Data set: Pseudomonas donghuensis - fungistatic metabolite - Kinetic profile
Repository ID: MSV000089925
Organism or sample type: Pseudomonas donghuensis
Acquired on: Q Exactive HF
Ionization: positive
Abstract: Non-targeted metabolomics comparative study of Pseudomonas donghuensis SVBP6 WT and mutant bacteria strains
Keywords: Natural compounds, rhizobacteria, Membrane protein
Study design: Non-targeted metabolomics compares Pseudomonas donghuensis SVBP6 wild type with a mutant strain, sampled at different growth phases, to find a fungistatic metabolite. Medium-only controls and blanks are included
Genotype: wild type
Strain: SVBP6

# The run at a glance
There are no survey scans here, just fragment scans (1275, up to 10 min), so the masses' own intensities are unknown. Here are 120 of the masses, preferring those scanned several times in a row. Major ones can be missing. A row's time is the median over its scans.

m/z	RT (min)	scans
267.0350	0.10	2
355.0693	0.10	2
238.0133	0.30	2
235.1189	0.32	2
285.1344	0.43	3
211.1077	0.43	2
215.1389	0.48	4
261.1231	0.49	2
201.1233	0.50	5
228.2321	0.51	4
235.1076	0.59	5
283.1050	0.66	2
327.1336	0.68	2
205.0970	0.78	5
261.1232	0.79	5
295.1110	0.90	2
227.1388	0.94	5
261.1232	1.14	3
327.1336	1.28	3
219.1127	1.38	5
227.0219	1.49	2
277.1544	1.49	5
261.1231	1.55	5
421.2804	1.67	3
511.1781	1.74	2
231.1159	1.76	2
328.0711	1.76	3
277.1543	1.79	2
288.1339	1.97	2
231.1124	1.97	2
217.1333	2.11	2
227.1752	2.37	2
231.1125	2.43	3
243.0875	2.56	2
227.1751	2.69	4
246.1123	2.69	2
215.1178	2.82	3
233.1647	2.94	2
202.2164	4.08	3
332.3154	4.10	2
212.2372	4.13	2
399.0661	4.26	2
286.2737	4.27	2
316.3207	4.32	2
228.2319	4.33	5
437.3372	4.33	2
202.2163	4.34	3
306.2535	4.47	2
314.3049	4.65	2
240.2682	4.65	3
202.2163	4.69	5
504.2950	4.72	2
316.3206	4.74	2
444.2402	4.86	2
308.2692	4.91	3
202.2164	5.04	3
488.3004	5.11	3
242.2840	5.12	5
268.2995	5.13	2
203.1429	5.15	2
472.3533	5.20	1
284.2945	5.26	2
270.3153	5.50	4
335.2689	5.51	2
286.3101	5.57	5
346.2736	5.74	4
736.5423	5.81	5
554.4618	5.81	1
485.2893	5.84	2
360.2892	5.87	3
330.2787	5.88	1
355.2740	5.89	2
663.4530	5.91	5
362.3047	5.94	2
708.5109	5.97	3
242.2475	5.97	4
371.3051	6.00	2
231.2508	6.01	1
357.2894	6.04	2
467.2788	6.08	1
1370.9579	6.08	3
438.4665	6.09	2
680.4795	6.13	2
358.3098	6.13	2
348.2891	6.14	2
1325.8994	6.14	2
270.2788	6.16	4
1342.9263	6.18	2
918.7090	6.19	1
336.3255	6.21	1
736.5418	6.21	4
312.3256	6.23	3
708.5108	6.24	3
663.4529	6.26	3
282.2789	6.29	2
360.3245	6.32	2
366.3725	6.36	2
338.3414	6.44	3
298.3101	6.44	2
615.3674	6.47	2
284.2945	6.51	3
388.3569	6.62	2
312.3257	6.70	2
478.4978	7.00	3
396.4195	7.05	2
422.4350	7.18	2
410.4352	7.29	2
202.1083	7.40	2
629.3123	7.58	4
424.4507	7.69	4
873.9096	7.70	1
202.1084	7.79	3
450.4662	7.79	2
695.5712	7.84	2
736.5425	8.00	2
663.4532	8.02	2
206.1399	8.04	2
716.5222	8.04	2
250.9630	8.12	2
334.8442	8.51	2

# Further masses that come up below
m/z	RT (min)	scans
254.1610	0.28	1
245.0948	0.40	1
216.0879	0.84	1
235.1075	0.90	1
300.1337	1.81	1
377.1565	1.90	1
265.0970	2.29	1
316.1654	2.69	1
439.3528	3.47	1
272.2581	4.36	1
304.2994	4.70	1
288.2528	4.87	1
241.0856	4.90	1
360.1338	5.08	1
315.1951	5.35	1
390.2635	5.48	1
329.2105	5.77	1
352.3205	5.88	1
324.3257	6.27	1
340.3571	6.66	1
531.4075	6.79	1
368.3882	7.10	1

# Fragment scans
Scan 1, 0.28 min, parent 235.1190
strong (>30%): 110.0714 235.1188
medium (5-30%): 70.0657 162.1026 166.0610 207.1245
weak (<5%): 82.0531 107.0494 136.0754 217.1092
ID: Cyclo(his-pro), C11H14N4O2, [M+H]+, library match (level 2). SMILES O=C1NC(Cc2cnc[nH]2)C(=O)N2CCCC12. Compound class: Organic acids and derivatives > Carboxylic acids and derivatives.
Fragment ions:
  70.0657 = C4H8N+
  110.0714 = C5H8N3+
  162.1026 = C9H12N3+ (C2H3NO2 lost)
  166.0610 = C7H8N3O2+ (C4H7N lost)
  207.1245 = C10H15N4O+ (CO lost)
  217.1092 = C11H13N4O+ (H2O lost)
  235.1188 = C11H15N4O2+ precursor

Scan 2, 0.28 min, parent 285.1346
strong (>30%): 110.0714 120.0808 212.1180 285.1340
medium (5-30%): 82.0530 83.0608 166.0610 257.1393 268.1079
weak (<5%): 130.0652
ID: Likely CYCLO(-HIS-PHE), O=C1NC(Cc2cnc[nH]2)C(=O)NC1Cc1ccccc1 or a close isomer (C15H16N4O2, [M+H]+). Likely class: Carboxylic acids and derivatives.
Fragment ions:
  83.0608 = C4H7N2+
  110.0714 = C5H8N3+
  120.0808 = C8H10N+
  130.0652 = C9H8N+
  166.0610 = C7H8N3O2+
  212.1180 = C13H14N3+ (C2H3NO2 lost)
  257.1393 = C14H17N4O+ (CO lost)
  268.1079 = C15H14N3O2+ (NH3 lost)
  285.1340 = C15H17N4O2+ precursor

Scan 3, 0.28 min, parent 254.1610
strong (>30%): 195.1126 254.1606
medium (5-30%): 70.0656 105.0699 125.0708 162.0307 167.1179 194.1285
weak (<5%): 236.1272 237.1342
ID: Tentatively Verpacamide A, NC(N)=NCCCC1NC(=O)C2CCCN2C1=O or a related isomer (C11H19N5O2, [M+H]+). Likely class: Carboxylic acids and derivatives.
Fragment ions:
  70.0656 = C4H8N+
  105.0699 = C8H9+
  125.0708 = C6H9N2O+
  167.1179 = C9H15N2O+ (C2H5N3O lost)
  194.1285 = C10H16N3O+ (CH4N2O lost)
  195.1126 = C10H15N2O2+ (CH5N3 lost)
  237.1342 = C11H17N4O2+ (NH3 lost)
  254.1606 = C11H20N5O2+ precursor

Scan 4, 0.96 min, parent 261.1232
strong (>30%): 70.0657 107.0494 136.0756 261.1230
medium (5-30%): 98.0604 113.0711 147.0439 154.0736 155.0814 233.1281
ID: Putatively cyclo(tyrosyl-prolyl) (C14H16N2O3, [M+H]+): O=C1C(Cc2ccc(O)cc2)N=C(O)C2CCCN12.
Fragment ions:
  70.0657 = C4H8N+ pyrrolinium (proline/pyrrolidine immonium)
  98.0604 = C5H8NO+
  107.0494 = C7H7O+ hydroxybenzyl
  113.0711 = C5H9N2O+
  136.0756 = C8H10NO+ tyrosine immonium
  147.0439 = C9H7O2+
  155.0814 = C7H11N2O2+ (piece *C1N=C(O)C2CCCN2C1=O)
  233.1281 = C13H17N2O2+ (CO lost)
  261.1230 = C14H17N2O3+ precursor

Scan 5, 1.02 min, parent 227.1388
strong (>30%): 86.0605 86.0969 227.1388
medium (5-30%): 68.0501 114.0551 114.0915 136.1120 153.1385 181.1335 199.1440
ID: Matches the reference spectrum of cyclo(L-Leu-L-4-Hyp). Formula C11H18N2O3, ion [M+H]+, structure CC(C)CC1NC(=O)C2CC(O)CN2C1=O. Stereochemistry is not determined.
Fragment ions:
  68.0501 = C4H6N+
  86.0605 = C4H8NO+
  86.0969 = C5H12N+
  114.0551 = C5H8NO2+
  114.0915 = C6H12NO+
  136.1120 = C9H14N+ (C2H5NO3 lost)
  153.1385 = C9H17N2+ (C2H2O3 lost)
  181.1335 = C10H17N2O+ (CH2O2 lost)
  199.1440 = C10H19N2O2+ (CO lost)
  227.1388 = C11H19N2O3+ precursor

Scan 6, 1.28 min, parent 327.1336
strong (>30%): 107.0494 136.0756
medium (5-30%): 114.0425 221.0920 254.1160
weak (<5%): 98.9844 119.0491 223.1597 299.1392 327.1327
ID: Likely O=C1NC(Cc2ccc(O)cc2)C(=O)NC1Cc1ccc(O)cc1 or a close isomer (C18H18N2O4, [M+H]+). Likely class: Carboxylic acids and derivatives.
Fragment ions:
  107.0494 = C7H7O+
  119.0491 = C8H7O+
  136.0756 = C8H10NO+
  221.0920 = C11H13N2O3+
  327.1327 = C18H19N2O4+ precursor

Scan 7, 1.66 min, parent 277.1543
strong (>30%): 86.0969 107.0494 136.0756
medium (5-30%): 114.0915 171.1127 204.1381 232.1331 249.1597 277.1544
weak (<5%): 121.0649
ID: [M+H]+, C15H20N2O3, CC(C)CC1NC(=O)C(Cc2ccc(O)cc2)NC1=O, Cyclo(Tyr-Leu) [level 2] Isomers are not excluded. Belongs to Carboxylic acids and derivatives.
Fragment ions:
  86.0969 = C5H12N+
  107.0494 = C7H7O+
  114.0915 = C6H12NO+
  121.0649 = C8H9O+
  136.0756 = C8H10NO+
  171.1127 = C8H15N2O2+
  204.1381 = C13H18NO+ (C2H3NO2 lost)
  232.1331 = C14H18NO2+ (CH3NO lost)
  249.1597 = C14H21N2O2+ (CO lost)
  277.1544 = C15H21N2O3+ precursor

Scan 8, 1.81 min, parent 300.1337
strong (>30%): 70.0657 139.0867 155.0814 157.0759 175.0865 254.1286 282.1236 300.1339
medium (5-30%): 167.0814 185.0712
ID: Tentatively O=C1C2CC3(O)c4ccccc4NC3N2C(=O)C2CCCN12 or a related isomer (C16H17N3O3, [M+H]+). Likely class: Indoles and derivatives.
Fragment ions:
  70.0657 = C4H8N+
  139.0867 = C7H11N2O+
  155.0814 = C7H11N2O2+
  157.0759 = C10H9N2+
  167.0814 = C8H11N2O2+
  175.0865 = C10H11N2O+
  185.0712 = C11H9N2O+
  254.1286 = C15H16N3O+ (CH2O2 lost)
  282.1236 = C16H16N3O2+ (H2O lost)
  300.1339 = C16H18N3O3+ precursor

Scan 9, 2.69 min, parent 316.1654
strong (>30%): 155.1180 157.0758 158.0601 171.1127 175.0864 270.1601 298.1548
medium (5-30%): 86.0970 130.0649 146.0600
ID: Level 2: C17H21N3O3 | [M+H]+ | CC(C)CC1NC(=O)C2CC3(O)c4ccccc4NC3N2C1=O Isomers are not excluded.
Fragment ions:
  86.0970 = C5H12N+
  130.0649 = C9H8N+
  146.0600 = C9H8NO+
  155.1180 = C8H15N2O+
  157.0758 = C10H9N2+
  158.0601 = C10H8NO+
  171.1127 = C8H15N2O2+
  175.0864 = C10H11N2O+
  270.1601 = C16H20N3O+ (CH2O2 lost)
  298.1548 = C17H20N3O2+ (H2O lost)

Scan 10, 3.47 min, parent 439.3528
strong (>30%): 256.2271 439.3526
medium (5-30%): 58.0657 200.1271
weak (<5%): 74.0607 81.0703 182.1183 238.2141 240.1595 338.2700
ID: [M+H]+ of C25H46N2O4; best candidate, uncertain: CC1(C)CC2(CC(C)(C)N1)OC1(CCCCCCCCCCC1)N(CC(O)CO)C2=O. Likely class: Azaspirodecane derivatives.
Fragment ions:
  58.0657 = C3H8N+
  74.0607 = C3H8NO+
  81.0703 = C6H9+
  182.1183 = C10H16NO2+
  240.1595 = C13H22NO3+
  256.2271 = C15H30NO2+
  338.2700 = C20H36NO3+
  439.3526 = C25H47N2O4+ precursor
Candidates for C25H46N2O4 [M+H]+, with the chance of each:
  CC1(C)CC2(CC(C)(C)N1)OC1(CCCCCCCCCCC1)N(CC(O)CO)C2=O: 62%
  not listed: 38%

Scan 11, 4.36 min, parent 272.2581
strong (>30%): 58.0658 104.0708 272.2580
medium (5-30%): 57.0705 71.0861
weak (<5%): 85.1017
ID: Likely 2-(Dodecyldimethylammonio)acetate, CCCCCCCCCCCC[N+](C)(C)CC(=O)[O-] or a close isomer (C16H33NO2, [M+H]+). Likely class: Carboxylic acids and derivatives.
Fragment ions:
  57.0705 = C4H9+
  58.0658 = C3H8N+
  71.0861 = C5H11+
  85.1017 = C6H13+
  104.0708 = C4H10NO2+
  272.2580 = C16H34NO2+ precursor

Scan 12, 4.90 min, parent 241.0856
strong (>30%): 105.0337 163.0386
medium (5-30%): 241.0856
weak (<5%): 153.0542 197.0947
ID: [M+H]+ of C15H12O3; best candidate, uncertain: methyl 4-benzoylbenzoate, COC(=O)c1ccc(C(=O)c2ccccc2)cc1. Likely class: Benzene and substituted derivatives.
Fragment ions:
  105.0337 = C7H5O+
  163.0386 = C9H7O3+ (C6H6 lost)
  241.0856 = C15H13O3+ precursor
Candidates for C15H12O3 [M+H]+, with the chance of each:
  methyl 4-benzoylbenzoate, COC(=O)c1ccc(C(=O)c2ccccc2)cc1: 51%
  Cc1cc2ooc2c(C(=O)c2ccccc2)c1C: 3%
  not listed: 46%

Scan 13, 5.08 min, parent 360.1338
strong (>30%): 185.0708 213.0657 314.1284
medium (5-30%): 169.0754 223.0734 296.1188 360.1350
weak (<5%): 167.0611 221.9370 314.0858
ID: Likely O=C(NC(Cc1ccccc1)C(=O)O)c1nccc2c1[nH]c1ccccc12 (C21H17N3O3, [M+H]+).
Fragment ions:
  169.0754 = C11H9N2+ (piece *c1nccc2c1[nH]c1ccccc12)
  185.0708 = C11H9N2O+
  213.0657 = C12H9N2O2+
  296.1188 = C20H14N3+ (CH2O2 + H2O lost)
  314.1284 = C20H16N3O+ (CH2O2 lost)
  360.1350 = C21H18N3O3+ precursor
Candidates for C21H17N3O3 [M+H]+, with the chance of each:
  O=C(NC(Cc1ccccc1)C(=O)O)c1nccc2c1[nH]c1ccccc12: 74%
  not listed: 26%

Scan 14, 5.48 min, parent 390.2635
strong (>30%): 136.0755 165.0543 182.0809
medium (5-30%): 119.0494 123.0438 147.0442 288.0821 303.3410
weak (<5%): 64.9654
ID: Tentatively the lipid FA 14:1 amide of tyrosine (C23H35NO4, [M+H]+).
Fragment ions:
  119.0494 = C8H7O+
  123.0438 = C7H7O2+
  136.0755 = C8H10NO+
  147.0442 = C9H7O2+
  165.0543 = C9H9O3+
  182.0809 = C9H12NO3+

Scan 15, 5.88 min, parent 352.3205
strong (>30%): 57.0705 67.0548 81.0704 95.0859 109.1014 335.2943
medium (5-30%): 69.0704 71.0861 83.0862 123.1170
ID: Tentatively the lipid FA 22:3 (C22H38O2, [M+NH4]+).
Fragment ions:
  57.0705 = C4H9+
  67.0548 = C5H7+
  69.0704 = C5H9+
  71.0861 = C5H11+
  81.0704 = C6H9+
  83.0862 = C6H11+
  95.0859 = C7H11+
  109.1014 = C8H13+
  123.1170 = C9H15+
  335.2943 = C22H39O2+ (NH3 lost)

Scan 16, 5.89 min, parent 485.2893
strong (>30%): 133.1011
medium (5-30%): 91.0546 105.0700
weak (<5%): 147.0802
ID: Likely CCCc1ccc(C2OC(C(O)CO)C3OC(c4ccc(CCC)cc4)OC(CCC)C3O2)cc1 (C29H40O6, [M+H]+). Likely class: Benzene and substituted derivatives.
Fragment ions:
  91.0546 = C7H7+ benzyl/tropylium
  105.0700 = C8H9+
  133.1011 = C10H13+
Candidates for C29H40O6 [M+H]+, with the chance of each:
  CCCc1ccc(C2OC(C(O)CO)C3OC(c4ccc(CCC)cc4)OC(CCC)C3O2)cc1: 87%
  not listed: 13%

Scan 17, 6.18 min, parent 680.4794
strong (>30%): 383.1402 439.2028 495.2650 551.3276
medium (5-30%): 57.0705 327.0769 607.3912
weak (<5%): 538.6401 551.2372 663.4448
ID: Likely Tris(2,4-di-tert-butylphenyl)phosphate, CC(C)(C)c1ccc(OP(=O)(Oc2ccc(C(C)(C)C)cc2C(C)(C)C)Oc2ccc(C(C)(C)C)cc2C(C)(C)C)c(C(C)(C)C)c1 (C42H63O4P, [M+NH4]+). Likely class: Organic phosphoric acids and derivatives.
Fragment ions:
  57.0705 = C4H9+ (piece *C(C)(C)C)
  383.1402 = C22H24O4P+
  439.2028 = C26H32O4P+
  495.2650 = C30H40O4P+
  551.3276 = C34H48O4P+
  607.3912 = C38H56O4P+ (C4H11N lost)
Candidates for C42H63O4P [M+NH4]+, with the chance of each:
  Tris(2,4-di-tert-butylphenyl)phosphate, CC(C)(C)c1ccc(OP(=O)(Oc2ccc(C(C)(C)C)cc2C(C)(C)C)Oc2ccc(C(C)(C)C)cc2C(C)(C)C)c(C(C)(C)C)c1: 83%
  not listed: 17%

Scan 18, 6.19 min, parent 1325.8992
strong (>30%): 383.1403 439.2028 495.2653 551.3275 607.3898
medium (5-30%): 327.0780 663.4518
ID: Appears at about the same time as scan 17, and together they fit one molecule, C42H63O4P, as [M+NH4]+ there and [2M+H]+ here. Likely Tris(2,4-di-tert-butylphenyl)phosphate, CC(C)(C)c1ccc(OP(=O)(Oc2ccc(C(C)(C)C)cc2C(C)(C)C)Oc2ccc(C(C)(C)C)cc2C(C)(C)C)c(C(C)(C)C)c1 (C42H63O4P, [2M+H]+). Likely class: Organic phosphoric acids and derivatives. This ion alone may not settle the call.
Fragment ions:
  327.0780 = C18H16O4P+
  383.1403 = C22H24O4P+
  439.2028 = C26H32O4P+

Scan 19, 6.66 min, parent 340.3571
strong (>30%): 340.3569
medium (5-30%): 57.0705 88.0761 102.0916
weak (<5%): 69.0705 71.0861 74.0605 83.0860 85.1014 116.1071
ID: Tentatively Docosanamide, CCCCCCCCCCCCCCCCCCCCCC(N)=O or a related isomer (C22H45NO, [M+H]+). Likely class: Fatty Acyls.
Fragment ions:
  57.0705 = C4H9+
  69.0705 = C5H9+
  71.0861 = C5H11+
  74.0605 = C3H8NO+
  83.0860 = C6H11+
  85.1014 = C6H13+
  88.0761 = C4H10NO+
  102.0916 = C5H12NO+
  116.1071 = C6H14NO+
  340.3569 = C22H46NO+ precursor

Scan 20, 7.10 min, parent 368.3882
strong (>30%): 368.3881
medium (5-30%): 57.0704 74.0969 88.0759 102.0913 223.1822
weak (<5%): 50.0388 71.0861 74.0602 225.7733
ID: Tentatively 4-icosylmorpholine, CCCCCCCCCCCCCCCCCCCCN1CCOCC1 or a related isomer (C24H49NO, [M+H]+).
Fragment ions:
  57.0704 = C4H9+
  71.0861 = C5H11+
  74.0602 = C3H8NO+
  74.0969 = C4H12N+
  88.0759 = C4H10NO+
  102.0913 = C5H12NO+
  368.3881 = C24H50NO+ precursor

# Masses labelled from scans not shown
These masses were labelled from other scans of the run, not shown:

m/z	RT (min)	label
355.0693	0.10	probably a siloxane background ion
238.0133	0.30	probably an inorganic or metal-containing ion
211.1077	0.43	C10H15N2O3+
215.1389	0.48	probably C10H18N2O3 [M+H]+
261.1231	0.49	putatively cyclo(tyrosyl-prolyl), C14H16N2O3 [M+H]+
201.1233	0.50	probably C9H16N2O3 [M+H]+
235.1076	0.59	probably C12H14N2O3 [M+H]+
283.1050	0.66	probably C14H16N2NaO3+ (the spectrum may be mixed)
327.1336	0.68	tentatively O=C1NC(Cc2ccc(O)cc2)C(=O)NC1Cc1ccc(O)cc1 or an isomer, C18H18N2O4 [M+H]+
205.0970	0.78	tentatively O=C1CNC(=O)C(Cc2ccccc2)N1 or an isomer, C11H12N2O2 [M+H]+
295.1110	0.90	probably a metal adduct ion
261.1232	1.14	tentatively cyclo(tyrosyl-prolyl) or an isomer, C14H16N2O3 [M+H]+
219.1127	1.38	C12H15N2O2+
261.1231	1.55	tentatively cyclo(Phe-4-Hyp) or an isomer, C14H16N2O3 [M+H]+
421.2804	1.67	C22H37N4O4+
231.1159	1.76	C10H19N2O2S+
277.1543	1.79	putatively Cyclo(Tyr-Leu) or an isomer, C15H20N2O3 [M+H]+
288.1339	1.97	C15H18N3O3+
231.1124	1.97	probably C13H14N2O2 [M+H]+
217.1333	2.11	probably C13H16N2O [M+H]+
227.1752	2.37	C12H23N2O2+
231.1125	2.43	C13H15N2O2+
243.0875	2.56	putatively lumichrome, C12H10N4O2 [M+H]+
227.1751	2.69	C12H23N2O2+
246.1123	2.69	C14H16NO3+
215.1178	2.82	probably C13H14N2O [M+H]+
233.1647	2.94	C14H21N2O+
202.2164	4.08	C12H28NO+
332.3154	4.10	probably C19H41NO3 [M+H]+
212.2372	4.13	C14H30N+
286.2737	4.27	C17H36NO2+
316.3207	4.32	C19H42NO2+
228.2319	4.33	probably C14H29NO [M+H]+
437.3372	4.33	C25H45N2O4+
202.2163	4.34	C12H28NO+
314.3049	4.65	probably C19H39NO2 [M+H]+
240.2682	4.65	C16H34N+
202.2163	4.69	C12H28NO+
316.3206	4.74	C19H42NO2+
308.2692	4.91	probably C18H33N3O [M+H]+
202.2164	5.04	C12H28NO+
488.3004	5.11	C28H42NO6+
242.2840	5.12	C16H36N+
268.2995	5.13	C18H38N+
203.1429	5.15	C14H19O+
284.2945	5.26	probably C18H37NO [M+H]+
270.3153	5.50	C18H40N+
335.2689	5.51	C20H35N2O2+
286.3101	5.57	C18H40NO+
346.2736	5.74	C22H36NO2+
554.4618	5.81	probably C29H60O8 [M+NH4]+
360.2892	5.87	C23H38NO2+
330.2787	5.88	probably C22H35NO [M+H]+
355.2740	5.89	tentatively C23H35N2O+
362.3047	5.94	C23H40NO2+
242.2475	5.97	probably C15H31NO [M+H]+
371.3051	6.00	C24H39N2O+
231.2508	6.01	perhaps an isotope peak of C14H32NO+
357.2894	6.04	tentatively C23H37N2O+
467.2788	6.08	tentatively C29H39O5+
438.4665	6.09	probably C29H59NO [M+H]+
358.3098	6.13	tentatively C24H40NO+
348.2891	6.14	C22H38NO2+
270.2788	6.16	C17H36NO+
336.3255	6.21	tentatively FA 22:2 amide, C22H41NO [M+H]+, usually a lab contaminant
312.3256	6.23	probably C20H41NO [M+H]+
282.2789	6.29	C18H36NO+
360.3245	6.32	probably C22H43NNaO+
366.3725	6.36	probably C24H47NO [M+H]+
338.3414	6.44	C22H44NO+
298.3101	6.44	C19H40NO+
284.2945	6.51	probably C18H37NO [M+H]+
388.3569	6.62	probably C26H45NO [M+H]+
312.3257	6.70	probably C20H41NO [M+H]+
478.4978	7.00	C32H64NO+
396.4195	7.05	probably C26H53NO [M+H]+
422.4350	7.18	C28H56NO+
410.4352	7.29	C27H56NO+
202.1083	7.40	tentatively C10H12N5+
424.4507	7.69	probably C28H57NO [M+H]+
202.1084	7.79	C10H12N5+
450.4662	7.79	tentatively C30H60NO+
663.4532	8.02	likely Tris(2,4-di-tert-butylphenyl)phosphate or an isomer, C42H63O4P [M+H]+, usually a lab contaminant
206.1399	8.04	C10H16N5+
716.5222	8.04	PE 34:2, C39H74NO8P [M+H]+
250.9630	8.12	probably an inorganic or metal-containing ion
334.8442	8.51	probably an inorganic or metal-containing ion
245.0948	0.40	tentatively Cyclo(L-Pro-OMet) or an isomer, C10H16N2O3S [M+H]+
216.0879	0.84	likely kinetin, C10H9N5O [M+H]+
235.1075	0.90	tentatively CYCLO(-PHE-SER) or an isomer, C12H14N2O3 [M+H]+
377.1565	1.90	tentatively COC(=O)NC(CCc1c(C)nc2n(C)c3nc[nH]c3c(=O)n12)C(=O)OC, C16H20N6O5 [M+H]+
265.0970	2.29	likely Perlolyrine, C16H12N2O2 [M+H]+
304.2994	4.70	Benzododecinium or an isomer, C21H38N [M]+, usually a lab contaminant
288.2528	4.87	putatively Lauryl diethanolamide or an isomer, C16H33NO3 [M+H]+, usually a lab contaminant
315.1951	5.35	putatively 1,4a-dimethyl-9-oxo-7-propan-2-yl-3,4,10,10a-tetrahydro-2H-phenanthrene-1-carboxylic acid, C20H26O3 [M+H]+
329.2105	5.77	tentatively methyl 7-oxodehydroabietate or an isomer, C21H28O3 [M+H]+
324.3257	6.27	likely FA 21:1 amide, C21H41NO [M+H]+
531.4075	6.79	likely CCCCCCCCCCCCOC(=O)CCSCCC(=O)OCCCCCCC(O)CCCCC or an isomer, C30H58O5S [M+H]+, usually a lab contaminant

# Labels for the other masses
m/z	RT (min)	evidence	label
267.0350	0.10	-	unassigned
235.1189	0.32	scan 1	putatively Cyclo(his-pro), C11H14N4O2 [M+H]+
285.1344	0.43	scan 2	likely CYCLO(-HIS-PHE) or an isomer, C15H16N4O2 [M+H]+
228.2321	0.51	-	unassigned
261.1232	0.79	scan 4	putatively cyclo(tyrosyl-prolyl), C14H16N2O3 [M+H]+
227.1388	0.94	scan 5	putatively cyclo(L-Leu-L-4-Hyp) or an isomer, C11H18N2O3 [M+H]+
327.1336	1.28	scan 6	likely O=C1NC(Cc2ccc(O)cc2)C(=O)NC1Cc1ccc(O)cc1 or an isomer, C18H18N2O4 [M+H]+
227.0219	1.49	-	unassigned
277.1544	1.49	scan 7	putatively Cyclo(Tyr-Leu) or an isomer, C15H20N2O3 [M+H]+
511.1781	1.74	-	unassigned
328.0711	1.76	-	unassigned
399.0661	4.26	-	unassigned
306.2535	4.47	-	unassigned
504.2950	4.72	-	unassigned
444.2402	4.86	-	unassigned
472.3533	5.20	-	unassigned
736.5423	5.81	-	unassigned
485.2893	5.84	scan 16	likely CCCc1ccc(C2OC(C(O)CO)C3OC(c4ccc(CCC)cc4)OC(CCC)C3O2)cc1, C29H40O6 [M+H]+
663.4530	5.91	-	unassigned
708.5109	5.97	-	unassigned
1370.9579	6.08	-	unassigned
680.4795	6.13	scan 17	likely Tris(2,4-di-tert-butylphenyl)phosphate, C42H63O4P [M+NH4]+, usually a lab contaminant
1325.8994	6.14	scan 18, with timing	probably [2M+H]+ of the molecule that gives 680.4795 (likely Tris(2,4-di-tert-butylphenyl)phosphate), usually a lab contaminant
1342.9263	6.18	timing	probably [2M+NH4]+ of the molecule that gives 680.4795 (likely Tris(2,4-di-tert-butylphenyl)phosphate), usually a lab contaminant
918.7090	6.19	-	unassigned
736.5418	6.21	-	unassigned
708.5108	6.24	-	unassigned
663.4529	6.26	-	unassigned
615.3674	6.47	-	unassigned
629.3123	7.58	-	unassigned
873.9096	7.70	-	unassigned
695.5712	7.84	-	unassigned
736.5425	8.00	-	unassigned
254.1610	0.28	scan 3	tentatively Verpacamide A or an isomer, C11H19N5O2 [M+H]+
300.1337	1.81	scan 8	tentatively O=C1C2CC3(O)c4ccccc4NC3N2C(=O)C2CCCN12 or an isomer, C16H17N3O3 [M+H]+
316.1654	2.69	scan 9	putatively CC(C)CC1NC(=O)C2CC3(O)c4ccccc4NC3N2C1=O or an isomer, C17H21N3O3 [M+H]+
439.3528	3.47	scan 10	tentatively CC1(C)CC2(CC(C)(C)N1)OC1(CCCCCCCCCCC1)N(CC(O)CO)C2=O, C25H46N2O4 [M+H]+, usually a lab contaminant
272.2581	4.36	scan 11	likely 2-(Dodecyldimethylammonio)acetate or an isomer, C16H33NO2 [M+H]+, usually a lab contaminant
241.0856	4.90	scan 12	tentatively methyl 4-benzoylbenzoate, C15H12O3 [M+H]+, usually a lab contaminant
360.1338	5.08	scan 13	likely O=C(NC(Cc1ccccc1)C(=O)O)c1nccc2c1[nH]c1ccccc12, C21H17N3O3 [M+H]+
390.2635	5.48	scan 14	tentatively FA 14:1 amide of tyrosine, C23H35NO4 [M+H]+
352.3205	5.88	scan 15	tentatively FA 22:3, C22H38O2 [M+NH4]+
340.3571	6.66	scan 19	tentatively Docosanamide or an isomer, C22H45NO [M+H]+, usually a lab contaminant
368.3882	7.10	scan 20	tentatively 4-icosylmorpholine or an isomer, C24H49NO [M+H]+, usually a lab contaminant

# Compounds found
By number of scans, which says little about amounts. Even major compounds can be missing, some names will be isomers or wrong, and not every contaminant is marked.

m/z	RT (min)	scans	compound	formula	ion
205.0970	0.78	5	tentatively O=C1CNC(=O)C(Cc2ccccc2)N1 or an isomer	C11H12N2O2	[M+H]+
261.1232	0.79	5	putatively cyclo(tyrosyl-prolyl)	C14H16N2O3	[M+H]+
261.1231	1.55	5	tentatively cyclo(Phe-4-Hyp) or an isomer	C14H16N2O3	[M+H]+
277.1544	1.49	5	putatively Cyclo(Tyr-Leu) or an isomer	C15H20N2O3	[M+H]+
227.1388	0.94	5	putatively cyclo(L-Leu-L-4-Hyp) or an isomer	C11H18N2O3	[M+H]+
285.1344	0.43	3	likely CYCLO(-HIS-PHE) or an isomer	C15H16N4O2	[M+H]+
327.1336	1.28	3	likely O=C1NC(Cc2ccc(O)cc2)C(=O)NC1Cc1ccc(O)cc1 or an isomer	C18H18N2O4	[M+H]+
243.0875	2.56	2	putatively lumichrome	C12H10N4O2	[M+H]+
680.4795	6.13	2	likely Tris(2,4-di-tert-butylphenyl)phosphate, usually a lab contaminant	C42H63O4P	[M+NH4]+
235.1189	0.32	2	putatively Cyclo(his-pro)	C11H14N4O2	[M+H]+
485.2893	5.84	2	likely CCCc1ccc(C2OC(C(O)CO)C3OC(c4ccc(CCC)cc4)OC(CCC)C3O2)cc1	C29H40O6	[M+H]+
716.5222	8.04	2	PE 34:2	C39H74NO8P	[M+H]+
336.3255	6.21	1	tentatively FA 22:2 amide, usually a lab contaminant	C22H41NO	[M+H]+
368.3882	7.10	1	tentatively 4-icosylmorpholine or an isomer, usually a lab contaminant	C24H49NO	[M+H]+
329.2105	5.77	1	tentatively methyl 7-oxodehydroabietate or an isomer	C21H28O3	[M+H]+
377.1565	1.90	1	tentatively COC(=O)NC(CCc1c(C)nc2n(C)c3nc[nH]c3c(=O)n12)C(=O)OC	C16H20N6O5	[M+H]+
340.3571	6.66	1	tentatively Docosanamide or an isomer, usually a lab contaminant	C22H45NO	[M+H]+
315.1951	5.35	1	putatively 1,4a-dimethyl-9-oxo-7-propan-2-yl-3,4,10,10a-tetrahydro-2H-phenanthrene-1-carboxylic acid	C20H26O3	[M+H]+
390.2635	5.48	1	tentatively FA 14:1 amide of tyrosine	C23H35NO4	[M+H]+
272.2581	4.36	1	likely 2-(Dodecyldimethylammonio)acetate or an isomer, usually a lab contaminant	C16H33NO2	[M+H]+
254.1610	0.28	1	tentatively Verpacamide A or an isomer	C11H19N5O2	[M+H]+
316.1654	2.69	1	putatively CC(C)CC1NC(=O)C2CC3(O)c4ccccc4NC3N2C1=O or an isomer	C17H21N3O3	[M+H]+
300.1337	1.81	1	tentatively O=C1C2CC3(O)c4ccccc4NC3N2C(=O)C2CCCN12 or an isomer	C16H17N3O3	[M+H]+
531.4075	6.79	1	likely CCCCCCCCCCCCOC(=O)CCSCCC(=O)OCCCCCCC(O)CCCCC or an isomer, usually a lab contaminant	C30H58O5S	[M+H]+
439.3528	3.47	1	tentatively CC1(C)CC2(CC(C)(C)N1)OC1(CCCCCCCCCCC1)N(CC(O)CO)C2=O, usually a lab contaminant	C25H46N2O4	[M+H]+
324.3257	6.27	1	likely FA 21:1 amide	C21H41NO	[M+H]+
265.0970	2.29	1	likely Perlolyrine	C16H12N2O2	[M+H]+
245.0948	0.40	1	tentatively Cyclo(L-Pro-OMet) or an isomer	C10H16N2O3S	[M+H]+
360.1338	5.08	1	likely O=C(NC(Cc1ccccc1)C(=O)O)c1nccc2c1[nH]c1ccccc12	C21H17N3O3	[M+H]+
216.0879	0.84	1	likely kinetin	C10H9N5O	[M+H]+
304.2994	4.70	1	Benzododecinium or an isomer, usually a lab contaminant	C21H38N	[M]+
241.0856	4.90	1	tentatively methyl 4-benzoylbenzoate, usually a lab contaminant	C15H12O3	[M+H]+
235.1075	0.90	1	tentatively CYCLO(-PHE-SER) or an isomer	C12H14N2O3	[M+H]+
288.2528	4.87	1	putatively Lauryl diethanolamide or an isomer, usually a lab contaminant	C16H33NO3	[M+H]+
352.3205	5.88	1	tentatively FA 22:3	C22H38O2	[M+NH4]+